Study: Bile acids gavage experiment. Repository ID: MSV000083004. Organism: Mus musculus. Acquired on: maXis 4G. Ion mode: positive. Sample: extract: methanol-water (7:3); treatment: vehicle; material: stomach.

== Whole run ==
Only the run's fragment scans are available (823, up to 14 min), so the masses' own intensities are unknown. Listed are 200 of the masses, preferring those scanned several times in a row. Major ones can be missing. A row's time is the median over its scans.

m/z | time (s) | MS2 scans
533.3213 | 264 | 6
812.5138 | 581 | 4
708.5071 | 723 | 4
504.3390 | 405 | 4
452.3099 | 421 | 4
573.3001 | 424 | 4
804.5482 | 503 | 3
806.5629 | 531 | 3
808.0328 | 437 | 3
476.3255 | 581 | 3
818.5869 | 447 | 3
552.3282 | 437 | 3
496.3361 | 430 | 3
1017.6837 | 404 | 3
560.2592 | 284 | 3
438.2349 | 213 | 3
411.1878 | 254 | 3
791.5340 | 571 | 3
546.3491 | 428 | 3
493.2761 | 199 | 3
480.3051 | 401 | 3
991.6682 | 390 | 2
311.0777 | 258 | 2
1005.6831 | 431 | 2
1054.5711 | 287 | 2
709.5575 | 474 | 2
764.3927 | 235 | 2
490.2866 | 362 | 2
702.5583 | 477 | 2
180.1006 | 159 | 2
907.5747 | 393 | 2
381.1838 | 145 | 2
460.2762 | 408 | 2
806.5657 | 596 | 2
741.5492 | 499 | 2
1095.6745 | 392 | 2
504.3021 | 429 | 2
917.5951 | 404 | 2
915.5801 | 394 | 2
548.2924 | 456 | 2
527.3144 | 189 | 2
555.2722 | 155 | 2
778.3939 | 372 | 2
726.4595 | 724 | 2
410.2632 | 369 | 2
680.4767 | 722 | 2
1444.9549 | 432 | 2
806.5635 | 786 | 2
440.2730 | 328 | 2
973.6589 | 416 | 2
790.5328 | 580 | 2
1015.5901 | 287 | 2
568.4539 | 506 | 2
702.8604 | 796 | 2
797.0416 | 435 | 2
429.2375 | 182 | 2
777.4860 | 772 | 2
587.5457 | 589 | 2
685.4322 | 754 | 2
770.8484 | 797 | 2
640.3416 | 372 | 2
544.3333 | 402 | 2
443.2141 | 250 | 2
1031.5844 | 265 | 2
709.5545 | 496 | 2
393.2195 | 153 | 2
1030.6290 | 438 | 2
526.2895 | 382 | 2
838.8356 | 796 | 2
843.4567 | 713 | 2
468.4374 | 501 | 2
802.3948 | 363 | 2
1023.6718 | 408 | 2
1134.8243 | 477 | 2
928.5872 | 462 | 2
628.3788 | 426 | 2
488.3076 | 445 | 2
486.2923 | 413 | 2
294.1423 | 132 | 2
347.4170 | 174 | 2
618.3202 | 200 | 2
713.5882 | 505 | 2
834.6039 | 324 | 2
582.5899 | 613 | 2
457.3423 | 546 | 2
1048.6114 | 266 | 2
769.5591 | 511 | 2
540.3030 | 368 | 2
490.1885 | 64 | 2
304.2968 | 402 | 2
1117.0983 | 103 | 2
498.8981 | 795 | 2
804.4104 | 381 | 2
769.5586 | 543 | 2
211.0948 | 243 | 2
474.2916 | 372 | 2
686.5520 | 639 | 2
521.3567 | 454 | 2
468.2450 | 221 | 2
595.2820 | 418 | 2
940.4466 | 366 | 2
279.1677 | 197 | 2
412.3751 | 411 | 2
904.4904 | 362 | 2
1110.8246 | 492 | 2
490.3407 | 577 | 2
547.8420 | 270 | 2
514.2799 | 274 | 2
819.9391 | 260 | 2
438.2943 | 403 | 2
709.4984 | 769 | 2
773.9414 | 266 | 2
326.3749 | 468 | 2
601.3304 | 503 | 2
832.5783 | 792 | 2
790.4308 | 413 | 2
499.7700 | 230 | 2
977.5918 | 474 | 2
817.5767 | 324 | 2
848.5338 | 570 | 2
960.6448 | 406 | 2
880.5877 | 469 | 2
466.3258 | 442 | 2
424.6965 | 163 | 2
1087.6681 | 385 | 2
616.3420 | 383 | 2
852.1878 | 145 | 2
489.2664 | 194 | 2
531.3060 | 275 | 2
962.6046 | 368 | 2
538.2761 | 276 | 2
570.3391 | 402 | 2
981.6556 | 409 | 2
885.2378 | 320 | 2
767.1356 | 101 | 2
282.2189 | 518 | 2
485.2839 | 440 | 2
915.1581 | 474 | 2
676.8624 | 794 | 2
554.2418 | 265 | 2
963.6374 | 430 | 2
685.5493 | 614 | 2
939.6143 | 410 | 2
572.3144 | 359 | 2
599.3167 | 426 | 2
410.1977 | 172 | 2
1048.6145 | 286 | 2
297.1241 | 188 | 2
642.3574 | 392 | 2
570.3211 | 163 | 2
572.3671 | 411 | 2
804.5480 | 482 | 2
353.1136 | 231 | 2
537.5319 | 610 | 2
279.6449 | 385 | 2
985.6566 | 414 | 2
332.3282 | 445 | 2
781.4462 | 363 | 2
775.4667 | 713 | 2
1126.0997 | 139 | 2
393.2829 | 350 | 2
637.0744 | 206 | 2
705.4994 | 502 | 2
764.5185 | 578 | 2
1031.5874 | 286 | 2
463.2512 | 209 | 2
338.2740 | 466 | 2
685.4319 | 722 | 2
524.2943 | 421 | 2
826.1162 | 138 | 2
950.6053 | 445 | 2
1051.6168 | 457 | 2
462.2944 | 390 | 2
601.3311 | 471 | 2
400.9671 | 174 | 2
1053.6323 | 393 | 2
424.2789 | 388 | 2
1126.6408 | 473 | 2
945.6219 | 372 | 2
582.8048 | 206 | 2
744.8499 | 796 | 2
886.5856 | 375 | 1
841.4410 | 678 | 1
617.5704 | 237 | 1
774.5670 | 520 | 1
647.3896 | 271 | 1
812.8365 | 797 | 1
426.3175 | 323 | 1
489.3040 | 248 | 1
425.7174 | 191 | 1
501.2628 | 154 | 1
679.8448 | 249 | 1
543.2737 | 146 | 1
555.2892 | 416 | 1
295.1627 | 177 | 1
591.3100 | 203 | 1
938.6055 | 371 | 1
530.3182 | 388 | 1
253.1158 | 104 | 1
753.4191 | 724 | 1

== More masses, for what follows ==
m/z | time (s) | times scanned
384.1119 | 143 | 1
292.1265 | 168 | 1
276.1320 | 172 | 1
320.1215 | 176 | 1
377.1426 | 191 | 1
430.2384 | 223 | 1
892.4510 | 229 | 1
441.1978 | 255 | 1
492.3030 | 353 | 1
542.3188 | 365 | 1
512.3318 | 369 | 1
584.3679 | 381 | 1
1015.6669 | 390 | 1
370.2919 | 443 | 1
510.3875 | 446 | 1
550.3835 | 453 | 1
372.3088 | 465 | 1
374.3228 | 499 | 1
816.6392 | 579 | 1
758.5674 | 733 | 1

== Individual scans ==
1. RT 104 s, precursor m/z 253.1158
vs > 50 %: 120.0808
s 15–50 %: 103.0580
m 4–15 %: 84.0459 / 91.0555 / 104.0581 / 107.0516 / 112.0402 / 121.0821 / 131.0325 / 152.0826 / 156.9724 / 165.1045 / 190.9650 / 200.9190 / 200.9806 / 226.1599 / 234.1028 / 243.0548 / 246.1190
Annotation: Likely H-Phe-Ser-OH, NC(Cc1ccccc1)C(=O)NC(CO)C(=O)O or a close isomer (C12H16N2O4, [M+H]+). Likely class: Carboxylic acids and derivatives.
Peak formulas, by exact mass: 112.0402 C5H6NO2+ | 120.0808 C8H10N+

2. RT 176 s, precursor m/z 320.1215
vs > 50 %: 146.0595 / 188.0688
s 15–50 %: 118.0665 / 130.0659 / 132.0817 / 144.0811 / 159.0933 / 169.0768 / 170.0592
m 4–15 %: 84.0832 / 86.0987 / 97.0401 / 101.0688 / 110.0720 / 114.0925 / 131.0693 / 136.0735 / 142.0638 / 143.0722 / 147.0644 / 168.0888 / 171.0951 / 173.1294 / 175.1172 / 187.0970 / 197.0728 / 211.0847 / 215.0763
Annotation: Tentatively aspartyltryptophan, NC(CC(=O)O)C(=O)NC(Cc1c[nH]c2ccccc12)C(=O)O or a related isomer (C15H17N3O5, [M+H]+). Likely class: Carboxylic acids and derivatives.
Peak formulas, by exact mass: 97.0401 C4H5N2O+ | 110.0720 C5H8N3+ | 114.0925 C6H12NO+ | 130.0659 C9H8N+ | 132.0817 C9H10N+ | 144.0811 C10H10N+ | 146.0595 C9H8NO+ | 169.0768 C11H9N2+ | 170.0592 C11H8NO+ | 187.0970 C9H15O4+

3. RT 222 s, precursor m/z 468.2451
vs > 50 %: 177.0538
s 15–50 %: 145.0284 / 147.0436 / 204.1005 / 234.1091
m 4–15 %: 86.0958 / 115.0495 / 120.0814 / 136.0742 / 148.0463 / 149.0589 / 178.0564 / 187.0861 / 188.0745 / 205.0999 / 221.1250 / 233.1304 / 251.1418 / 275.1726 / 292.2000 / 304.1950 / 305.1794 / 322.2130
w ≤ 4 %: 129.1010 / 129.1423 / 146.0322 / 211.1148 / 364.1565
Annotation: Tentatively COc1cc(C=CC(=O)NCCCCN(CCCN)C(=O)C=Cc2ccc(O)cc2)ccc1O or a related isomer (C26H33N3O5, [M+H]+). Likely class: Cinnamic acids and derivatives.
Peak formulas, by exact mass: 86.0958 C5H12N+ | 115.0495 C4H7N2O2+ | 120.0814 C8H10N+ | 145.0284 C9H5O2+ | 147.0436 C9H7O2+ | 187.0861 C11H11N2O+ | 234.1091 C8H16N3O5+ | 322.2130 C17H28N3O3+
Structure candidates for C26H33N3O5 [M+H]+, most likely first: COc1cc(C=CC(=O)NCCCCN(CCCN)C(=O)C=Cc2ccc(O)cc2)ccc1O: 0.11 | COc1cc(C=CC(=O)NCCCCNCCCNC(=O)C=Cc2ccc(O)cc2)ccc1O: 0.11 | COc1cc(C=CC(=O)N(CCCCN)CCCNC(=O)C=Cc2ccc(O)cc2)ccc1O: 0.10 | COc1cc(C=CC(=O)NCCCNCCCCNC(=O)C=Cc2ccc(O)cc2)ccc1O: 0.05 | not listed: 0.63

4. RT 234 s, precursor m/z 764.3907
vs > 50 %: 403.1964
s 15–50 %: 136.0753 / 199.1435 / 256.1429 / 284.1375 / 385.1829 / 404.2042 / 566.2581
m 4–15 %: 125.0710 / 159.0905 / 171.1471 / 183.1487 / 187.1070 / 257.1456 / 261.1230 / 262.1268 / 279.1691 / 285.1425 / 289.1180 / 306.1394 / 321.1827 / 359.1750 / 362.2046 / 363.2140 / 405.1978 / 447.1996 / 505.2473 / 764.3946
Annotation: Likely CC(C)C(N)C(=O)NC(C(=O)NC(Cc1ccc(O)cc1)C(=O)N1CCCC1C(=O)NC(Cc1c[nH]c2ccccc12)C(=O)NC(C(=O)O)C(C)O)C(C)C or a close isomer (C39H53N7O9, [M+H]+). Likely class: Polypeptides.
Peak formulas, by exact mass: 125.0710 C6H9N2O+ | 136.0753 C8H10NO+ | 183.1487 C10H19N2O+ | 187.1070 C8H15N2O3+ | 199.1435 C10H19N2O2+ | 261.1230 C14H17N2O3+ | 289.1180 C15H17N2O4+ | 306.1394 C24H18+• | 321.1827 C18H21N6+ | 359.1750 C23H23N2O2+ | 362.2046 C14H28N5O6+ | 385.1829 C15H25N6O6+ | 447.1996 C20H27N6O6+ | 566.2581 C24H36N7O9+ | 764.3946 C39H54N7O9+ precursor

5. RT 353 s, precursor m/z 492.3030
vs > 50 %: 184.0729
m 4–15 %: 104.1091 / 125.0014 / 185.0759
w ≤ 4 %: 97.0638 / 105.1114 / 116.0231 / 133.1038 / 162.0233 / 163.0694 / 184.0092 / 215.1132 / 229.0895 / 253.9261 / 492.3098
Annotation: Probably LPC 16:2, C24H46NO7P, as [M+H]+. This scan alone may not settle the call.
Peak formulas, by exact mass: 184.0729 C5H15NO4P+ | 492.3098 C24H47NO7P+ precursor

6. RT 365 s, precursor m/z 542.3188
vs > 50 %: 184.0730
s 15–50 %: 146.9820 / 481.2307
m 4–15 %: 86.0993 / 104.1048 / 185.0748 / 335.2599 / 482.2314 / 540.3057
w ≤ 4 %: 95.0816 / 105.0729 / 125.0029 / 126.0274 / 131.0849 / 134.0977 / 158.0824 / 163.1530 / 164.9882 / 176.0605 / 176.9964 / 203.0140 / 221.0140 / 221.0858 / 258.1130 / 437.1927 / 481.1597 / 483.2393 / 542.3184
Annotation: Tentatively the lipid LPC 20:5 (C28H48NO7P, [M+H]+).
Peak formulas, by exact mass: 184.0730 C5H15NO4P+ | 335.2599 C21H35O3+ | 542.3184 C28H49NO7P+ precursor

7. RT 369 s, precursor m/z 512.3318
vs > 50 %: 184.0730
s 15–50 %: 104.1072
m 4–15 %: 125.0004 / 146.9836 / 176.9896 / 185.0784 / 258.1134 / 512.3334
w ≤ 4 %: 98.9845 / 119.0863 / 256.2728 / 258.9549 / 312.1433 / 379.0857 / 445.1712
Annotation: Tentatively the lipid LPC 16:0;O (C24H50NO8P, [M+H]+).
Peak formulas, by exact mass: 104.1072 C5H14NO+ | 125.0004 C2H6O4P+ | 146.9836 C4H4O4P+ | 184.0730 C5H15NO4P+ | 512.3334 C24H51NO8P+ precursor

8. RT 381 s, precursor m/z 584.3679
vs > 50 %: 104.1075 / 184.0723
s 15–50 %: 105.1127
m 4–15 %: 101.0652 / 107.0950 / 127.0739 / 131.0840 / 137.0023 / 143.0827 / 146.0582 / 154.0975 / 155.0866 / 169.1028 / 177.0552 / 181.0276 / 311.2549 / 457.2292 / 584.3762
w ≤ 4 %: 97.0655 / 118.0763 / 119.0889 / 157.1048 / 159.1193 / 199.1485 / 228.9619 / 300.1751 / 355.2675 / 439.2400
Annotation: Level 3: LPC 23:5 | C31H54NO7P | [M+H]+.
Peak formulas, by exact mass: 104.1075 C5H14NO+ | 155.0866 C12H11+ | 177.0552 C10H9O3+ | 584.3762 C31H55NO7P+ precursor

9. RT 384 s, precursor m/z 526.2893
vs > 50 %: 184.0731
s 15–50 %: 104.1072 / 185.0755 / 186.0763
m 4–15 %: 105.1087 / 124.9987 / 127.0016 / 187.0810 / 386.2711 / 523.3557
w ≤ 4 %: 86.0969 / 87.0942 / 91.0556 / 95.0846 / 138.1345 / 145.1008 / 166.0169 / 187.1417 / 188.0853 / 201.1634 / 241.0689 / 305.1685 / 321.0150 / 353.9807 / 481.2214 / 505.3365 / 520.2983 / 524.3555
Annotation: Probably LPE 22:6, C27H44NO7P, as [M+H]+. This scan alone may not settle the call.
Peak formulas, by exact mass: 104.1072 C5H14NO+ | 184.0731 C5H15NO4P+ | 186.0763 C8H12NO4+ | 386.2711 C24H36NO3+

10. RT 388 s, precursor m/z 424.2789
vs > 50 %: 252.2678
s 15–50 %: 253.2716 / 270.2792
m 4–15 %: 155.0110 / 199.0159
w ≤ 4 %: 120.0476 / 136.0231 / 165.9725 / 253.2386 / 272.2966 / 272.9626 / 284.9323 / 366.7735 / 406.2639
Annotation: Probably LPE O-15:1, C20H42NO6P, as [M+H]+.
Peak formulas, by exact mass: 155.0110 C3H8O5P+ | 252.2678 C17H34N+ | 270.2792 C17H36NO+

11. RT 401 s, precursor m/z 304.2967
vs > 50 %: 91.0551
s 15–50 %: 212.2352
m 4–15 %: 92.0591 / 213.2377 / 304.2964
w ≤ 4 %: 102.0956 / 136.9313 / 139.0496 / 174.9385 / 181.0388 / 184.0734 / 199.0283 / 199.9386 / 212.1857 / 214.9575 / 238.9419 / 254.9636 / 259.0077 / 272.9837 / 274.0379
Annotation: Tentatively Benzododecinium, CCCCCCCCCCCC[N+](C)(C)Cc1ccccc1 or a related isomer (C21H38N, [M]+). This scan alone may not settle the call.
Peak formulas, by exact mass: 91.0551 C7H7+

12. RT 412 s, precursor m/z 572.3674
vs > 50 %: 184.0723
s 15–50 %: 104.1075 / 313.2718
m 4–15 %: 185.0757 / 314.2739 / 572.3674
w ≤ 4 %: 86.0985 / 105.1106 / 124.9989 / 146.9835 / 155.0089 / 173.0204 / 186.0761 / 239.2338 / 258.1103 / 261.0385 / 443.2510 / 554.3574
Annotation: lysophosphatidylcholine; LPC 22:4; C30H54NO7P; [M+H]+.
Peak formulas, by exact mass: 104.1075 C5H14NO+ | 572.3674 C30H55NO7P+ precursor

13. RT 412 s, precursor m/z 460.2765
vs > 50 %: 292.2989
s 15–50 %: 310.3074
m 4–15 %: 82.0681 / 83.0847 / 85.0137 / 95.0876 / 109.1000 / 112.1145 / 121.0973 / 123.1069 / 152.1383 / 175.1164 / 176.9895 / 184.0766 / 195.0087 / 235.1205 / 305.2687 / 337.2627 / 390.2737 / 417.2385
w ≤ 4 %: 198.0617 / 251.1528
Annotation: Probably LPE O-16:1, C21H44NO6P, as [M+Na]+.
Peak formulas, by exact mass: 83.0847 C6H11+ | 292.2989 C18H39NNa+ | 390.2737 C18H42NNaO4P+ (C3H2O2 lost) | 417.2385 C19H39NaO6P+ (C2H5N lost)

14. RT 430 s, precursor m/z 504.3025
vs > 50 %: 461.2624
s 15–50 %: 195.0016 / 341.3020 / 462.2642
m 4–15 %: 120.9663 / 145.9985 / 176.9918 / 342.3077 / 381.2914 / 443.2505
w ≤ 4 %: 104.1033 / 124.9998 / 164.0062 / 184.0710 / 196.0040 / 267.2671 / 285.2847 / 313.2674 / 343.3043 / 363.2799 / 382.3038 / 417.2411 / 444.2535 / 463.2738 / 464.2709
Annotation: C23H48NO7P, seen as [M+Na]+: LPE 18:0. The spectrum gives chain length, not branching or attachment site. Class: lysophosphatidylethanolamine.
Peak formulas, by exact mass: 145.9985 C2H6NNaO3P+ | 176.9918 C3H7NaO5P+ | 461.2624 C21H43NaO7P+ (C2H5N lost)

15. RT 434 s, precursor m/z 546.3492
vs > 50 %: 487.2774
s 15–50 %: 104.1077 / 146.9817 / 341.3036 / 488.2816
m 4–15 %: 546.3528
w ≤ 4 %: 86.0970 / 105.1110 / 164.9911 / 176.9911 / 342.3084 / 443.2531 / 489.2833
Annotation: Lipid LPC 18:0 (C26H54NO7P, [M+Na]+), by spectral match. (lysophosphatidylcholine).
Peak formulas, by exact mass: 86.0970 C5H12N+ | 104.1077 C5H14NO+ | 146.9817 C2H5NaO4P+ | 546.3528 C26H54NNaO7P+ precursor

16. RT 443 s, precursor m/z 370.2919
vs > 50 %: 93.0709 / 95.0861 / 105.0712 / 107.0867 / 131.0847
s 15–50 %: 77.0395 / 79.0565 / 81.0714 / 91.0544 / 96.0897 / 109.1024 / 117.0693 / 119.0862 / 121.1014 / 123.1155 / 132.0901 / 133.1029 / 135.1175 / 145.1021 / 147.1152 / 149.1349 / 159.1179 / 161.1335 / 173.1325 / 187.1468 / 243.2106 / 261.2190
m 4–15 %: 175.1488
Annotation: Tentatively the lipid MG 18:3 (C21H36O4, [M+NH4]+).
Peak formulas, by exact mass: 77.0395 C6H5+ | 91.0544 C7H7+ | 93.0709 C7H9+ | 95.0861 C7H11+ | 117.0693 C9H9+ | 119.0862 C9H11+ | 121.1014 C9H13+ | 131.0847 C10H11+ | 135.1175 C10H15+ | 145.1021 C11H13+ | 159.1179 C12H15+ | 161.1335 C12H17+ | 173.1325 C13H17+ | 175.1488 C13H19+ | 243.2106 C18H27+

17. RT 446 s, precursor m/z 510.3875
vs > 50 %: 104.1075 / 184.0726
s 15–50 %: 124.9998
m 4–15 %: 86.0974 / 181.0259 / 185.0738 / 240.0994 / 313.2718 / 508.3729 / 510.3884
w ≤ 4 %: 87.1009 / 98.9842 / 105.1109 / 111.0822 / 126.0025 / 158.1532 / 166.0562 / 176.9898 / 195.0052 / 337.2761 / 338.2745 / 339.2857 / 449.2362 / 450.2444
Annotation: Probably LPC O-18:0, C26H56NO6P, as [M+H]+.
Peak formulas, by exact mass: 86.0974 C5H12N+ | 104.1075 C5H14NO+ | 124.9998 C2H6O4P+ | 181.0259 C5H10O5P+ | 184.0726 C5H15NO4P+ | 240.0994 C8H19NO5P+ | 510.3884 C26H57NO6P+ precursor

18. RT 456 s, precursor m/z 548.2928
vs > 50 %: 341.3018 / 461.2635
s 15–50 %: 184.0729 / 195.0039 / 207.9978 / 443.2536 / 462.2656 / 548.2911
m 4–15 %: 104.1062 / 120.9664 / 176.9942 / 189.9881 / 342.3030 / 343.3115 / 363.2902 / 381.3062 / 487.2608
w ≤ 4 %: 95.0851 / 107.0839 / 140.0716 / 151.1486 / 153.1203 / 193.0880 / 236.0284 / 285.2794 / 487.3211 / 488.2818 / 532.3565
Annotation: Tentatively the lipid LPS 18:0 (C24H48NO9P, [M+Na]+).
Peak formulas, by exact mass: 104.1062 C5H14NO+ | 189.9881 C3H6NNaO5P+ | 195.0039 C3H9NaO6P+ | 207.9978 C3H8NNaO6P+ | 363.2902 C23H39O3+ | 443.2536 C21H41NaO6P+ | 461.2635 C21H43NaO7P+ (C3H5NO2 lost) | 548.2911 C24H48NNaO9P+ precursor

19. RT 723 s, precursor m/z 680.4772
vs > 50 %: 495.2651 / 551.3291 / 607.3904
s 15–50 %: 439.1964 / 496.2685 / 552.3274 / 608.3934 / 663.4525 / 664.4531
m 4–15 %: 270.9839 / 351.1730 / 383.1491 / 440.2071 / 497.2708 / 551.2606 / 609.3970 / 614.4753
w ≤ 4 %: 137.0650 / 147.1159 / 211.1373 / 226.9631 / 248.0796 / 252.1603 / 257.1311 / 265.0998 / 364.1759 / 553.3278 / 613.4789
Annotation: Likely Tris(2,4-di-tert-butylphenyl)phosphate, CC(C)(C)c1ccc(OP(=O)(Oc2ccc(C(C)(C)C)cc2C(C)(C)C)Oc2ccc(C(C)(C)C)cc2C(C)(C)C)c(C(C)(C)C)c1 (C42H63O4P, [M+NH4]+). Likely class: Organic phosphoric acids and derivatives.
Peak formulas, by exact mass: 351.1730 C19H28O4P+ | 495.2651 C30H40O4P+ | 551.3291 C34H48O4P+ | 607.3904 C38H56O4P+ (C4H11N lost) | 663.4525 C42H64O4P+ (NH3 lost)
Structure candidates for C42H63O4P [M+NH4]+, most likely first: Tris(2,4-di-tert-butylphenyl)phosphate, CC(C)(C)c1ccc(OP(=O)(Oc2ccc(C(C)(C)C)cc2C(C)(C)C)Oc2ccc(C(C)(C)C)cc2C(C)(C)C)c(C(C)(C)C)c1: 0.80 | not listed: 0.20

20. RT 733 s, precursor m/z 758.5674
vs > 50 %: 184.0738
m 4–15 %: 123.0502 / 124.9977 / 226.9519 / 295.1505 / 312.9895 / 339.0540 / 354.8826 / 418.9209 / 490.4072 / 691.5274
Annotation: [M+H]+ of PC 34:2, C42H80NO8P (rule-based lipid annotation).
Peak formulas, by exact mass: 184.0738 C5H15NO4P+ | 691.5274 C38H76O8P+ (C4H5N lost)

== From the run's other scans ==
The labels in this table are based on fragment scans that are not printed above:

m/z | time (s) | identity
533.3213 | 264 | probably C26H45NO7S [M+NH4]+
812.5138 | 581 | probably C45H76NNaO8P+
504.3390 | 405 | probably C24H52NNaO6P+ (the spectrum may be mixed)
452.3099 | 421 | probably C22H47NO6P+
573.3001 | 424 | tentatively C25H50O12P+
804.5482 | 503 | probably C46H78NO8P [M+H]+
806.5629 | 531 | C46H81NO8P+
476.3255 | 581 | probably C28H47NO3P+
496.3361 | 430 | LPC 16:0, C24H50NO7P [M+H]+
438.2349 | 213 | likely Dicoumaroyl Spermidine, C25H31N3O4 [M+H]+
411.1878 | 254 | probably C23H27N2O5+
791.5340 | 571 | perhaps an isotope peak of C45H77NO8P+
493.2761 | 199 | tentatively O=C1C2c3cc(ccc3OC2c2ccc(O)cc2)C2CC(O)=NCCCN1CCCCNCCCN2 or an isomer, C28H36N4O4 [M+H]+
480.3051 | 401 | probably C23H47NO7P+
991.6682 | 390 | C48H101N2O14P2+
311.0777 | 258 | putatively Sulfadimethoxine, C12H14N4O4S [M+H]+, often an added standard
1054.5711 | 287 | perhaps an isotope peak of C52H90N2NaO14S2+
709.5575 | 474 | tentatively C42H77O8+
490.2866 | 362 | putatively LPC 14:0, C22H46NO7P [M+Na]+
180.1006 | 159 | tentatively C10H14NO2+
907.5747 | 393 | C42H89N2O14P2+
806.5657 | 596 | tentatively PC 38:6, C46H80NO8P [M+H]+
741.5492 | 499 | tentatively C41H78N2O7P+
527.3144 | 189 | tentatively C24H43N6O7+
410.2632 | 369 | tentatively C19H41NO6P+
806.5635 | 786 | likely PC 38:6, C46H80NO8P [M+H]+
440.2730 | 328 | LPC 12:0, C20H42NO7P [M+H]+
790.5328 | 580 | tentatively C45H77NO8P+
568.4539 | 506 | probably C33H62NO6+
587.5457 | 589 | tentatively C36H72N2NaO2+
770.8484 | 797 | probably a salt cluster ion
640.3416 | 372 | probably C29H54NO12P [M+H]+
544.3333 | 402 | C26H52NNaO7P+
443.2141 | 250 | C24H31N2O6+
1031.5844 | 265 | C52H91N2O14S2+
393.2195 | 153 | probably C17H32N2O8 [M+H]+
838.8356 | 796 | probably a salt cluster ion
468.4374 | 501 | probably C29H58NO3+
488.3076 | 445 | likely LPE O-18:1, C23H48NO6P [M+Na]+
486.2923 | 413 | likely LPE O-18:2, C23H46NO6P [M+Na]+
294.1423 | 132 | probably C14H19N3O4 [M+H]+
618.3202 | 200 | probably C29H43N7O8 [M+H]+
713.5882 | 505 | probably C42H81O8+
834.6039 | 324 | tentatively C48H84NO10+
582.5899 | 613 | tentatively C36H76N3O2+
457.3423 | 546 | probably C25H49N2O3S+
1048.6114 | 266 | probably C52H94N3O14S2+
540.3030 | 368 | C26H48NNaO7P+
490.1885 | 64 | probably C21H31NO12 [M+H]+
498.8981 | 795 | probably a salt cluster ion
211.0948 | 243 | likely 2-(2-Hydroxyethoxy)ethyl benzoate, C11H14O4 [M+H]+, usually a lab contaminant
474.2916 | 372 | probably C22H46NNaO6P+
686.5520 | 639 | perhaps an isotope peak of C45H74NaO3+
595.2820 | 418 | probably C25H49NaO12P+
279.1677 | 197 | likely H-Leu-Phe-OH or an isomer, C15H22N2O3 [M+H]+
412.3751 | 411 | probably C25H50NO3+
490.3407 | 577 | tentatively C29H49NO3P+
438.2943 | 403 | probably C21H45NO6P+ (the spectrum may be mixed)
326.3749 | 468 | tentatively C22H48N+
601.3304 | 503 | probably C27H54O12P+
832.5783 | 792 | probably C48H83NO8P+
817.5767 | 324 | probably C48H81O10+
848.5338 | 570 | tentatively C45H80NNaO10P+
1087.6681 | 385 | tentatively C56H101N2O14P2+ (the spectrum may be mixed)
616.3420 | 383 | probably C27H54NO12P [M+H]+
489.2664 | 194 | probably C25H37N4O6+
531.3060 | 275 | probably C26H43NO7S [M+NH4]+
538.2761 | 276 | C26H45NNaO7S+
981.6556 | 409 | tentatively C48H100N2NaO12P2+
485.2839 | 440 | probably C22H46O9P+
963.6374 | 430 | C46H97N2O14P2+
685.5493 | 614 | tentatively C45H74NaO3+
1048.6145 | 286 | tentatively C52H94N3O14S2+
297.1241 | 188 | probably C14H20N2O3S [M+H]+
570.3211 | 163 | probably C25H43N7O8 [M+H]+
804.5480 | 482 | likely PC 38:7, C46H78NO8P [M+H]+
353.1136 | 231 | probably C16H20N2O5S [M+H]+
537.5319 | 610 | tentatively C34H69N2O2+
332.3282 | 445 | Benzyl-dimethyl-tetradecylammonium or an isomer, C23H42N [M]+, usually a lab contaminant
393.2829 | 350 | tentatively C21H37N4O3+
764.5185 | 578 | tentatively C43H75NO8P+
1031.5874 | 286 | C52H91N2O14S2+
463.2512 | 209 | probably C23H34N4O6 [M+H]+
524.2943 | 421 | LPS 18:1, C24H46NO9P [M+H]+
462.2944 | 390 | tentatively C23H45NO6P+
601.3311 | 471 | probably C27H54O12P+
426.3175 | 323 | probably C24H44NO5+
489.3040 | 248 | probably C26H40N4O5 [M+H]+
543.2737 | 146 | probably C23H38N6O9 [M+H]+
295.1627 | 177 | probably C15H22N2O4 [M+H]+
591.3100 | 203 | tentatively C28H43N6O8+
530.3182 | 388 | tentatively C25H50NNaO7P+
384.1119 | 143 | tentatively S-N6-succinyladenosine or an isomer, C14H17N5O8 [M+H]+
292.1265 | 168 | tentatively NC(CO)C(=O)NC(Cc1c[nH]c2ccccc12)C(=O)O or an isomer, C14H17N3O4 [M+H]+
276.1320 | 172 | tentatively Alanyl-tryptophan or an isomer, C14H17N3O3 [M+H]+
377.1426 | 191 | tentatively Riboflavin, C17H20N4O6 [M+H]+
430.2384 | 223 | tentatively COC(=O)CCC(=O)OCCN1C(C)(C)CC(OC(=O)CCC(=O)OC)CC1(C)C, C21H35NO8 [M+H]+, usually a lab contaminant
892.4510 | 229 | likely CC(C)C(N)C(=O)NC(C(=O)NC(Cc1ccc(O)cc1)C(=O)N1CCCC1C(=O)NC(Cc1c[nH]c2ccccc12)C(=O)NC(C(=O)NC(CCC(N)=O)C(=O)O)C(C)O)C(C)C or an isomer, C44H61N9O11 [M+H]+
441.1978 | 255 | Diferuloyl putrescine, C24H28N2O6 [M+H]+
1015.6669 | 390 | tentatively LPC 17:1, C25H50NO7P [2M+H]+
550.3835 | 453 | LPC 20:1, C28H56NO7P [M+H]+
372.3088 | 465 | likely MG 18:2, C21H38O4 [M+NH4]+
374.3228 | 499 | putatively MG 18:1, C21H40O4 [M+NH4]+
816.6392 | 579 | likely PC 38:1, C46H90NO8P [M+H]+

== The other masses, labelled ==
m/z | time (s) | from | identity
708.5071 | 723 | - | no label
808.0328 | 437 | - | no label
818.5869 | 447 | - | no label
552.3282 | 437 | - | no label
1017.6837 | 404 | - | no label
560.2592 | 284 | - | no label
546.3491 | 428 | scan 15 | putatively LPC 18:0, C26H54NO7P [M+Na]+
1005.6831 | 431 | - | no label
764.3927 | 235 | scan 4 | likely CC(C)C(N)C(=O)NC(C(=O)NC(Cc1ccc(O)cc1)C(=O)N1CCCC1C(=O)NC(Cc1c[nH]c2ccccc12)C(=O)NC(C(=O)O)C(C)O)C(C)C or an isomer, C39H53N7O9 [M+H]+
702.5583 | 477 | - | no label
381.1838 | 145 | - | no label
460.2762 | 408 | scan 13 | likely LPE O-16:1, C21H44NO6P [M+Na]+
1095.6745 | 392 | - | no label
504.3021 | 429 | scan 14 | putatively LPE 18:0, C23H48NO7P [M+Na]+
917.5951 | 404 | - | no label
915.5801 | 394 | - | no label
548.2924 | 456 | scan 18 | tentatively LPS 18:0, C24H48NO9P [M+Na]+
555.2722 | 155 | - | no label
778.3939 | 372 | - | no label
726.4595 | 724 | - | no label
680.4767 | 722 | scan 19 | likely Tris(2,4-di-tert-butylphenyl)phosphate, C42H63O4P [M+NH4]+, usually a lab contaminant
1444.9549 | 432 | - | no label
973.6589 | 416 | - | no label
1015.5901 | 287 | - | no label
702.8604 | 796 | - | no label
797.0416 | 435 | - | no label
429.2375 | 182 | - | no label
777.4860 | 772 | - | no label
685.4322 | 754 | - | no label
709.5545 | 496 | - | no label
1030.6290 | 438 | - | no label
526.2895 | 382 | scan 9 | likely LPE 22:6, C27H44NO7P [M+H]+
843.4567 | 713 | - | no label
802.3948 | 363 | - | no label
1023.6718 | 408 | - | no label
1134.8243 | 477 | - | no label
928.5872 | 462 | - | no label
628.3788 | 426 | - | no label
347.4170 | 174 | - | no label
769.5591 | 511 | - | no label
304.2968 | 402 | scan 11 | tentatively Benzododecinium or an isomer, C21H38N [M]+, usually a lab contaminant
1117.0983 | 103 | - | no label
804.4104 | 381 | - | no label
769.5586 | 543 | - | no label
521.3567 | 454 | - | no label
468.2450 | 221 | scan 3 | tentatively COc1cc(C=CC(=O)NCCCCN(CCCN)C(=O)C=Cc2ccc(O)cc2)ccc1O or an isomer, C26H33N3O5 [M+H]+
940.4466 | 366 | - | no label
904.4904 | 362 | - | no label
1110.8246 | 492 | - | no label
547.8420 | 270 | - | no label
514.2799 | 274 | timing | probably [M+H]+ of the molecule that gives 531.3060 (C26H43NO7S)
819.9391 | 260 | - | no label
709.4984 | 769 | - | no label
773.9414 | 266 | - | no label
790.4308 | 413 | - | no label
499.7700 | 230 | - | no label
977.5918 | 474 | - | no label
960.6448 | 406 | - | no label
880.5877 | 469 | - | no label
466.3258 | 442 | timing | probably [M+H]+ of the molecule that gives 488.3076 (likely LPE O-18:1)
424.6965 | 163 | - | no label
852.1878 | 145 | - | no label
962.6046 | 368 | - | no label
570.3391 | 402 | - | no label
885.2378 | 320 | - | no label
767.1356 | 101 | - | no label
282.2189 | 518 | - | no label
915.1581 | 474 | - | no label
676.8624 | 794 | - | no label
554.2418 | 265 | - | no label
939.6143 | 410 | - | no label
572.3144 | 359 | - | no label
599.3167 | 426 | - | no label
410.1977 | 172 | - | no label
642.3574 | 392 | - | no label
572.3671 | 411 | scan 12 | LPC 22:4, C30H54NO7P [M+H]+
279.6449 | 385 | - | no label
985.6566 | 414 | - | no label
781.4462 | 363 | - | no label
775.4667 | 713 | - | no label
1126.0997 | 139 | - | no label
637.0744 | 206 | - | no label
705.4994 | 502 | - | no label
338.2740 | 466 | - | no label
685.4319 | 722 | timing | probably [M+Na]+ of the molecule that gives 680.4767 (likely Tris(2,4-di-tert-butylphenyl)phosphate), usually a lab contaminant
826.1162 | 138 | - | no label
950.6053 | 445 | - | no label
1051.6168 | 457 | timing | probably [2M+H]+ of the molecule that gives 548.2924 (tentatively LPS 18:0)
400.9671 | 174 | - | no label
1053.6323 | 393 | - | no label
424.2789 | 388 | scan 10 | likely LPE O-15:1, C20H42NO6P [M+H]+
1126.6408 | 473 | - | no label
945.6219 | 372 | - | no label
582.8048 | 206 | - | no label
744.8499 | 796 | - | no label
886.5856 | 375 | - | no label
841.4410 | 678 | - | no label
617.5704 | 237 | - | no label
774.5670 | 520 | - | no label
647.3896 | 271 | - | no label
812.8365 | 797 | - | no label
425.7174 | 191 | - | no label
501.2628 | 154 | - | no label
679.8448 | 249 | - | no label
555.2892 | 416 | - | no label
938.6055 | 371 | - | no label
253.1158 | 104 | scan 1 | likely H-Phe-Ser-OH or an isomer, C12H16N2O4 [M+H]+
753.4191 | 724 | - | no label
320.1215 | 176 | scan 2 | tentatively aspartyltryptophan or an isomer, C15H17N3O5 [M+H]+
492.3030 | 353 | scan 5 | likely LPC 16:2, C24H46NO7P [M+H]+
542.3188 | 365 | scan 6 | tentatively LPC 20:5, C28H48NO7P [M+H]+
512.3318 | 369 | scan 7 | tentatively LPC 16:0;O, C24H50NO8P [M+H]+
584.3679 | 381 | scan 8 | LPC 23:5, C31H54NO7P [M+H]+
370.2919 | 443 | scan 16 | tentatively MG 18:3, C21H36O4 [M+NH4]+
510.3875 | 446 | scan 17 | likely LPC O-18:0, C26H56NO6P [M+H]+
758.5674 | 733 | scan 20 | PC 34:2, C42H80NO8P [M+H]+

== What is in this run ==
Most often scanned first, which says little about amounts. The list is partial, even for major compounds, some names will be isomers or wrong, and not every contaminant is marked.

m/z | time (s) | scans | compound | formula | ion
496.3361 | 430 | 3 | LPC 16:0 | C24H50NO7P | [M+H]+
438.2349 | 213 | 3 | likely Dicoumaroyl Spermidine | C25H31N3O4 | [M+H]+
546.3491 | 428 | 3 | putatively LPC 18:0 | C26H54NO7P | [M+Na]+
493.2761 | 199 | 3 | tentatively O=C1C2c3cc(ccc3OC2c2ccc(O)cc2)C2CC(O)=NCCCN1CCCCNCCCN2 or an isomer | C28H36N4O4 | [M+H]+
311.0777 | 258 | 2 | putatively Sulfadimethoxine, often an added standard | C12H14N4O4S | [M+H]+
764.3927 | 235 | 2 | likely CC(C)C(N)C(=O)NC(C(=O)NC(Cc1ccc(O)cc1)C(=O)N1CCCC1C(=O)NC(Cc1c[nH]c2ccccc12)C(=O)NC(C(=O)O)C(C)O)C(C)C or an isomer | C39H53N7O9 | [M+H]+
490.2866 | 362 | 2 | putatively LPC 14:0 | C22H46NO7P | [M+Na]+
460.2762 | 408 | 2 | likely LPE O-16:1 | C21H44NO6P | [M+Na]+
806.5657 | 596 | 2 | tentatively PC 38:6 | C46H80NO8P | [M+H]+
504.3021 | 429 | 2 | putatively LPE 18:0 | C23H48NO7P | [M+Na]+
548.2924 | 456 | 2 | tentatively LPS 18:0 | C24H48NO9P | [M+Na]+
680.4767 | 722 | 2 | likely Tris(2,4-di-tert-butylphenyl)phosphate, usually a lab contaminant | C42H63O4P | [M+NH4]+
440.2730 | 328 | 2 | LPC 12:0 | C20H42NO7P | [M+H]+
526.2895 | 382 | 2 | likely LPE 22:6 | C27H44NO7P | [M+H]+
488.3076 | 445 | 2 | likely LPE O-18:1 | C23H48NO6P | [M+Na]+
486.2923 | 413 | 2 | likely LPE O-18:2 | C23H46NO6P | [M+Na]+
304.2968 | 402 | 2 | tentatively Benzododecinium or an isomer, usually a lab contaminant | C21H38N | [M]+
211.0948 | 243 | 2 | likely 2-(2-Hydroxyethoxy)ethyl benzoate, usually a lab contaminant | C11H14O4 | [M+H]+
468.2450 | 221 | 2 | tentatively COc1cc(C=CC(=O)NCCCCN(CCCN)C(=O)C=Cc2ccc(O)cc2)ccc1O or an isomer | C26H33N3O5 | [M+H]+
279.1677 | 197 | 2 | likely H-Leu-Phe-OH or an isomer | C15H22N2O3 | [M+H]+
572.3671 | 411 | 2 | LPC 22:4 | C30H54NO7P | [M+H]+
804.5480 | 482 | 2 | likely PC 38:7 | C46H78NO8P | [M+H]+
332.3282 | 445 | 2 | Benzyl-dimethyl-tetradecylammonium or an isomer, usually a lab contaminant | C23H42N | [M]+
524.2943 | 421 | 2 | LPS 18:1 | C24H46NO9P | [M+H]+
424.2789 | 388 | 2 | likely LPE O-15:1 | C20H42NO6P | [M+H]+
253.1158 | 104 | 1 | likely H-Phe-Ser-OH or an isomer | C12H16N2O4 | [M+H]+
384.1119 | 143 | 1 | tentatively S-N6-succinyladenosine or an isomer | C14H17N5O8 | [M+H]+
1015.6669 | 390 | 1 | tentatively LPC 17:1 | C25H50NO7P | [2M+H]+
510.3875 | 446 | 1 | likely LPC O-18:0 | C26H56NO6P | [M+H]+
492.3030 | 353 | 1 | likely LPC 16:2 | C24H46NO7P | [M+H]+
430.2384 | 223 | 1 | tentatively COC(=O)CCC(=O)OCCN1C(C)(C)CC(OC(=O)CCC(=O)OC)CC1(C)C, usually a lab contaminant | C21H35NO8 | [M+H]+
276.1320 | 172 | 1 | tentatively Alanyl-tryptophan or an isomer | C14H17N3O3 | [M+H]+
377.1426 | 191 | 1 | tentatively Riboflavin | C17H20N4O6 | [M+H]+
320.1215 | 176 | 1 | tentatively aspartyltryptophan or an isomer | C15H17N3O5 | [M+H]+
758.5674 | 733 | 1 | PC 34:2 | C42H80NO8P | [M+H]+
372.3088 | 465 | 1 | likely MG 18:2 | C21H38O4 | [M+NH4]+
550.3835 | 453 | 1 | LPC 20:1 | C28H56NO7P | [M+H]+
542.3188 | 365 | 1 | tentatively LPC 20:5 | C28H48NO7P | [M+H]+
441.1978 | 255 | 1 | Diferuloyl putrescine | C24H28N2O6 | [M+H]+
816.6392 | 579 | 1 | likely PC 38:1 | C46H90NO8P | [M+H]+
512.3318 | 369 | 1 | tentatively LPC 16:0;O | C24H50NO8P | [M+H]+
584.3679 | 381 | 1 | LPC 23:5 | C31H54NO7P | [M+H]+
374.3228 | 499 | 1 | putatively MG 18:1 | C21H40O4 | [M+NH4]+
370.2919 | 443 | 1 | tentatively MG 18:3 | C21H36O4 | [M+NH4]+
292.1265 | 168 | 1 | tentatively NC(CO)C(=O)NC(Cc1c[nH]c2ccccc12)C(=O)O or an isomer | C14H17N3O4 | [M+H]+
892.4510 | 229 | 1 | likely CC(C)C(N)C(=O)NC(C(=O)NC(Cc1ccc(O)cc1)C(=O)N1CCCC1C(=O)NC(Cc1c[nH]c2ccccc12)C(=O)NC(C(=O)NC(CCC(N)=O)C(=O)O)C(C)O)C(C)C or an isomer | C44H61N9O11 | [M+H]+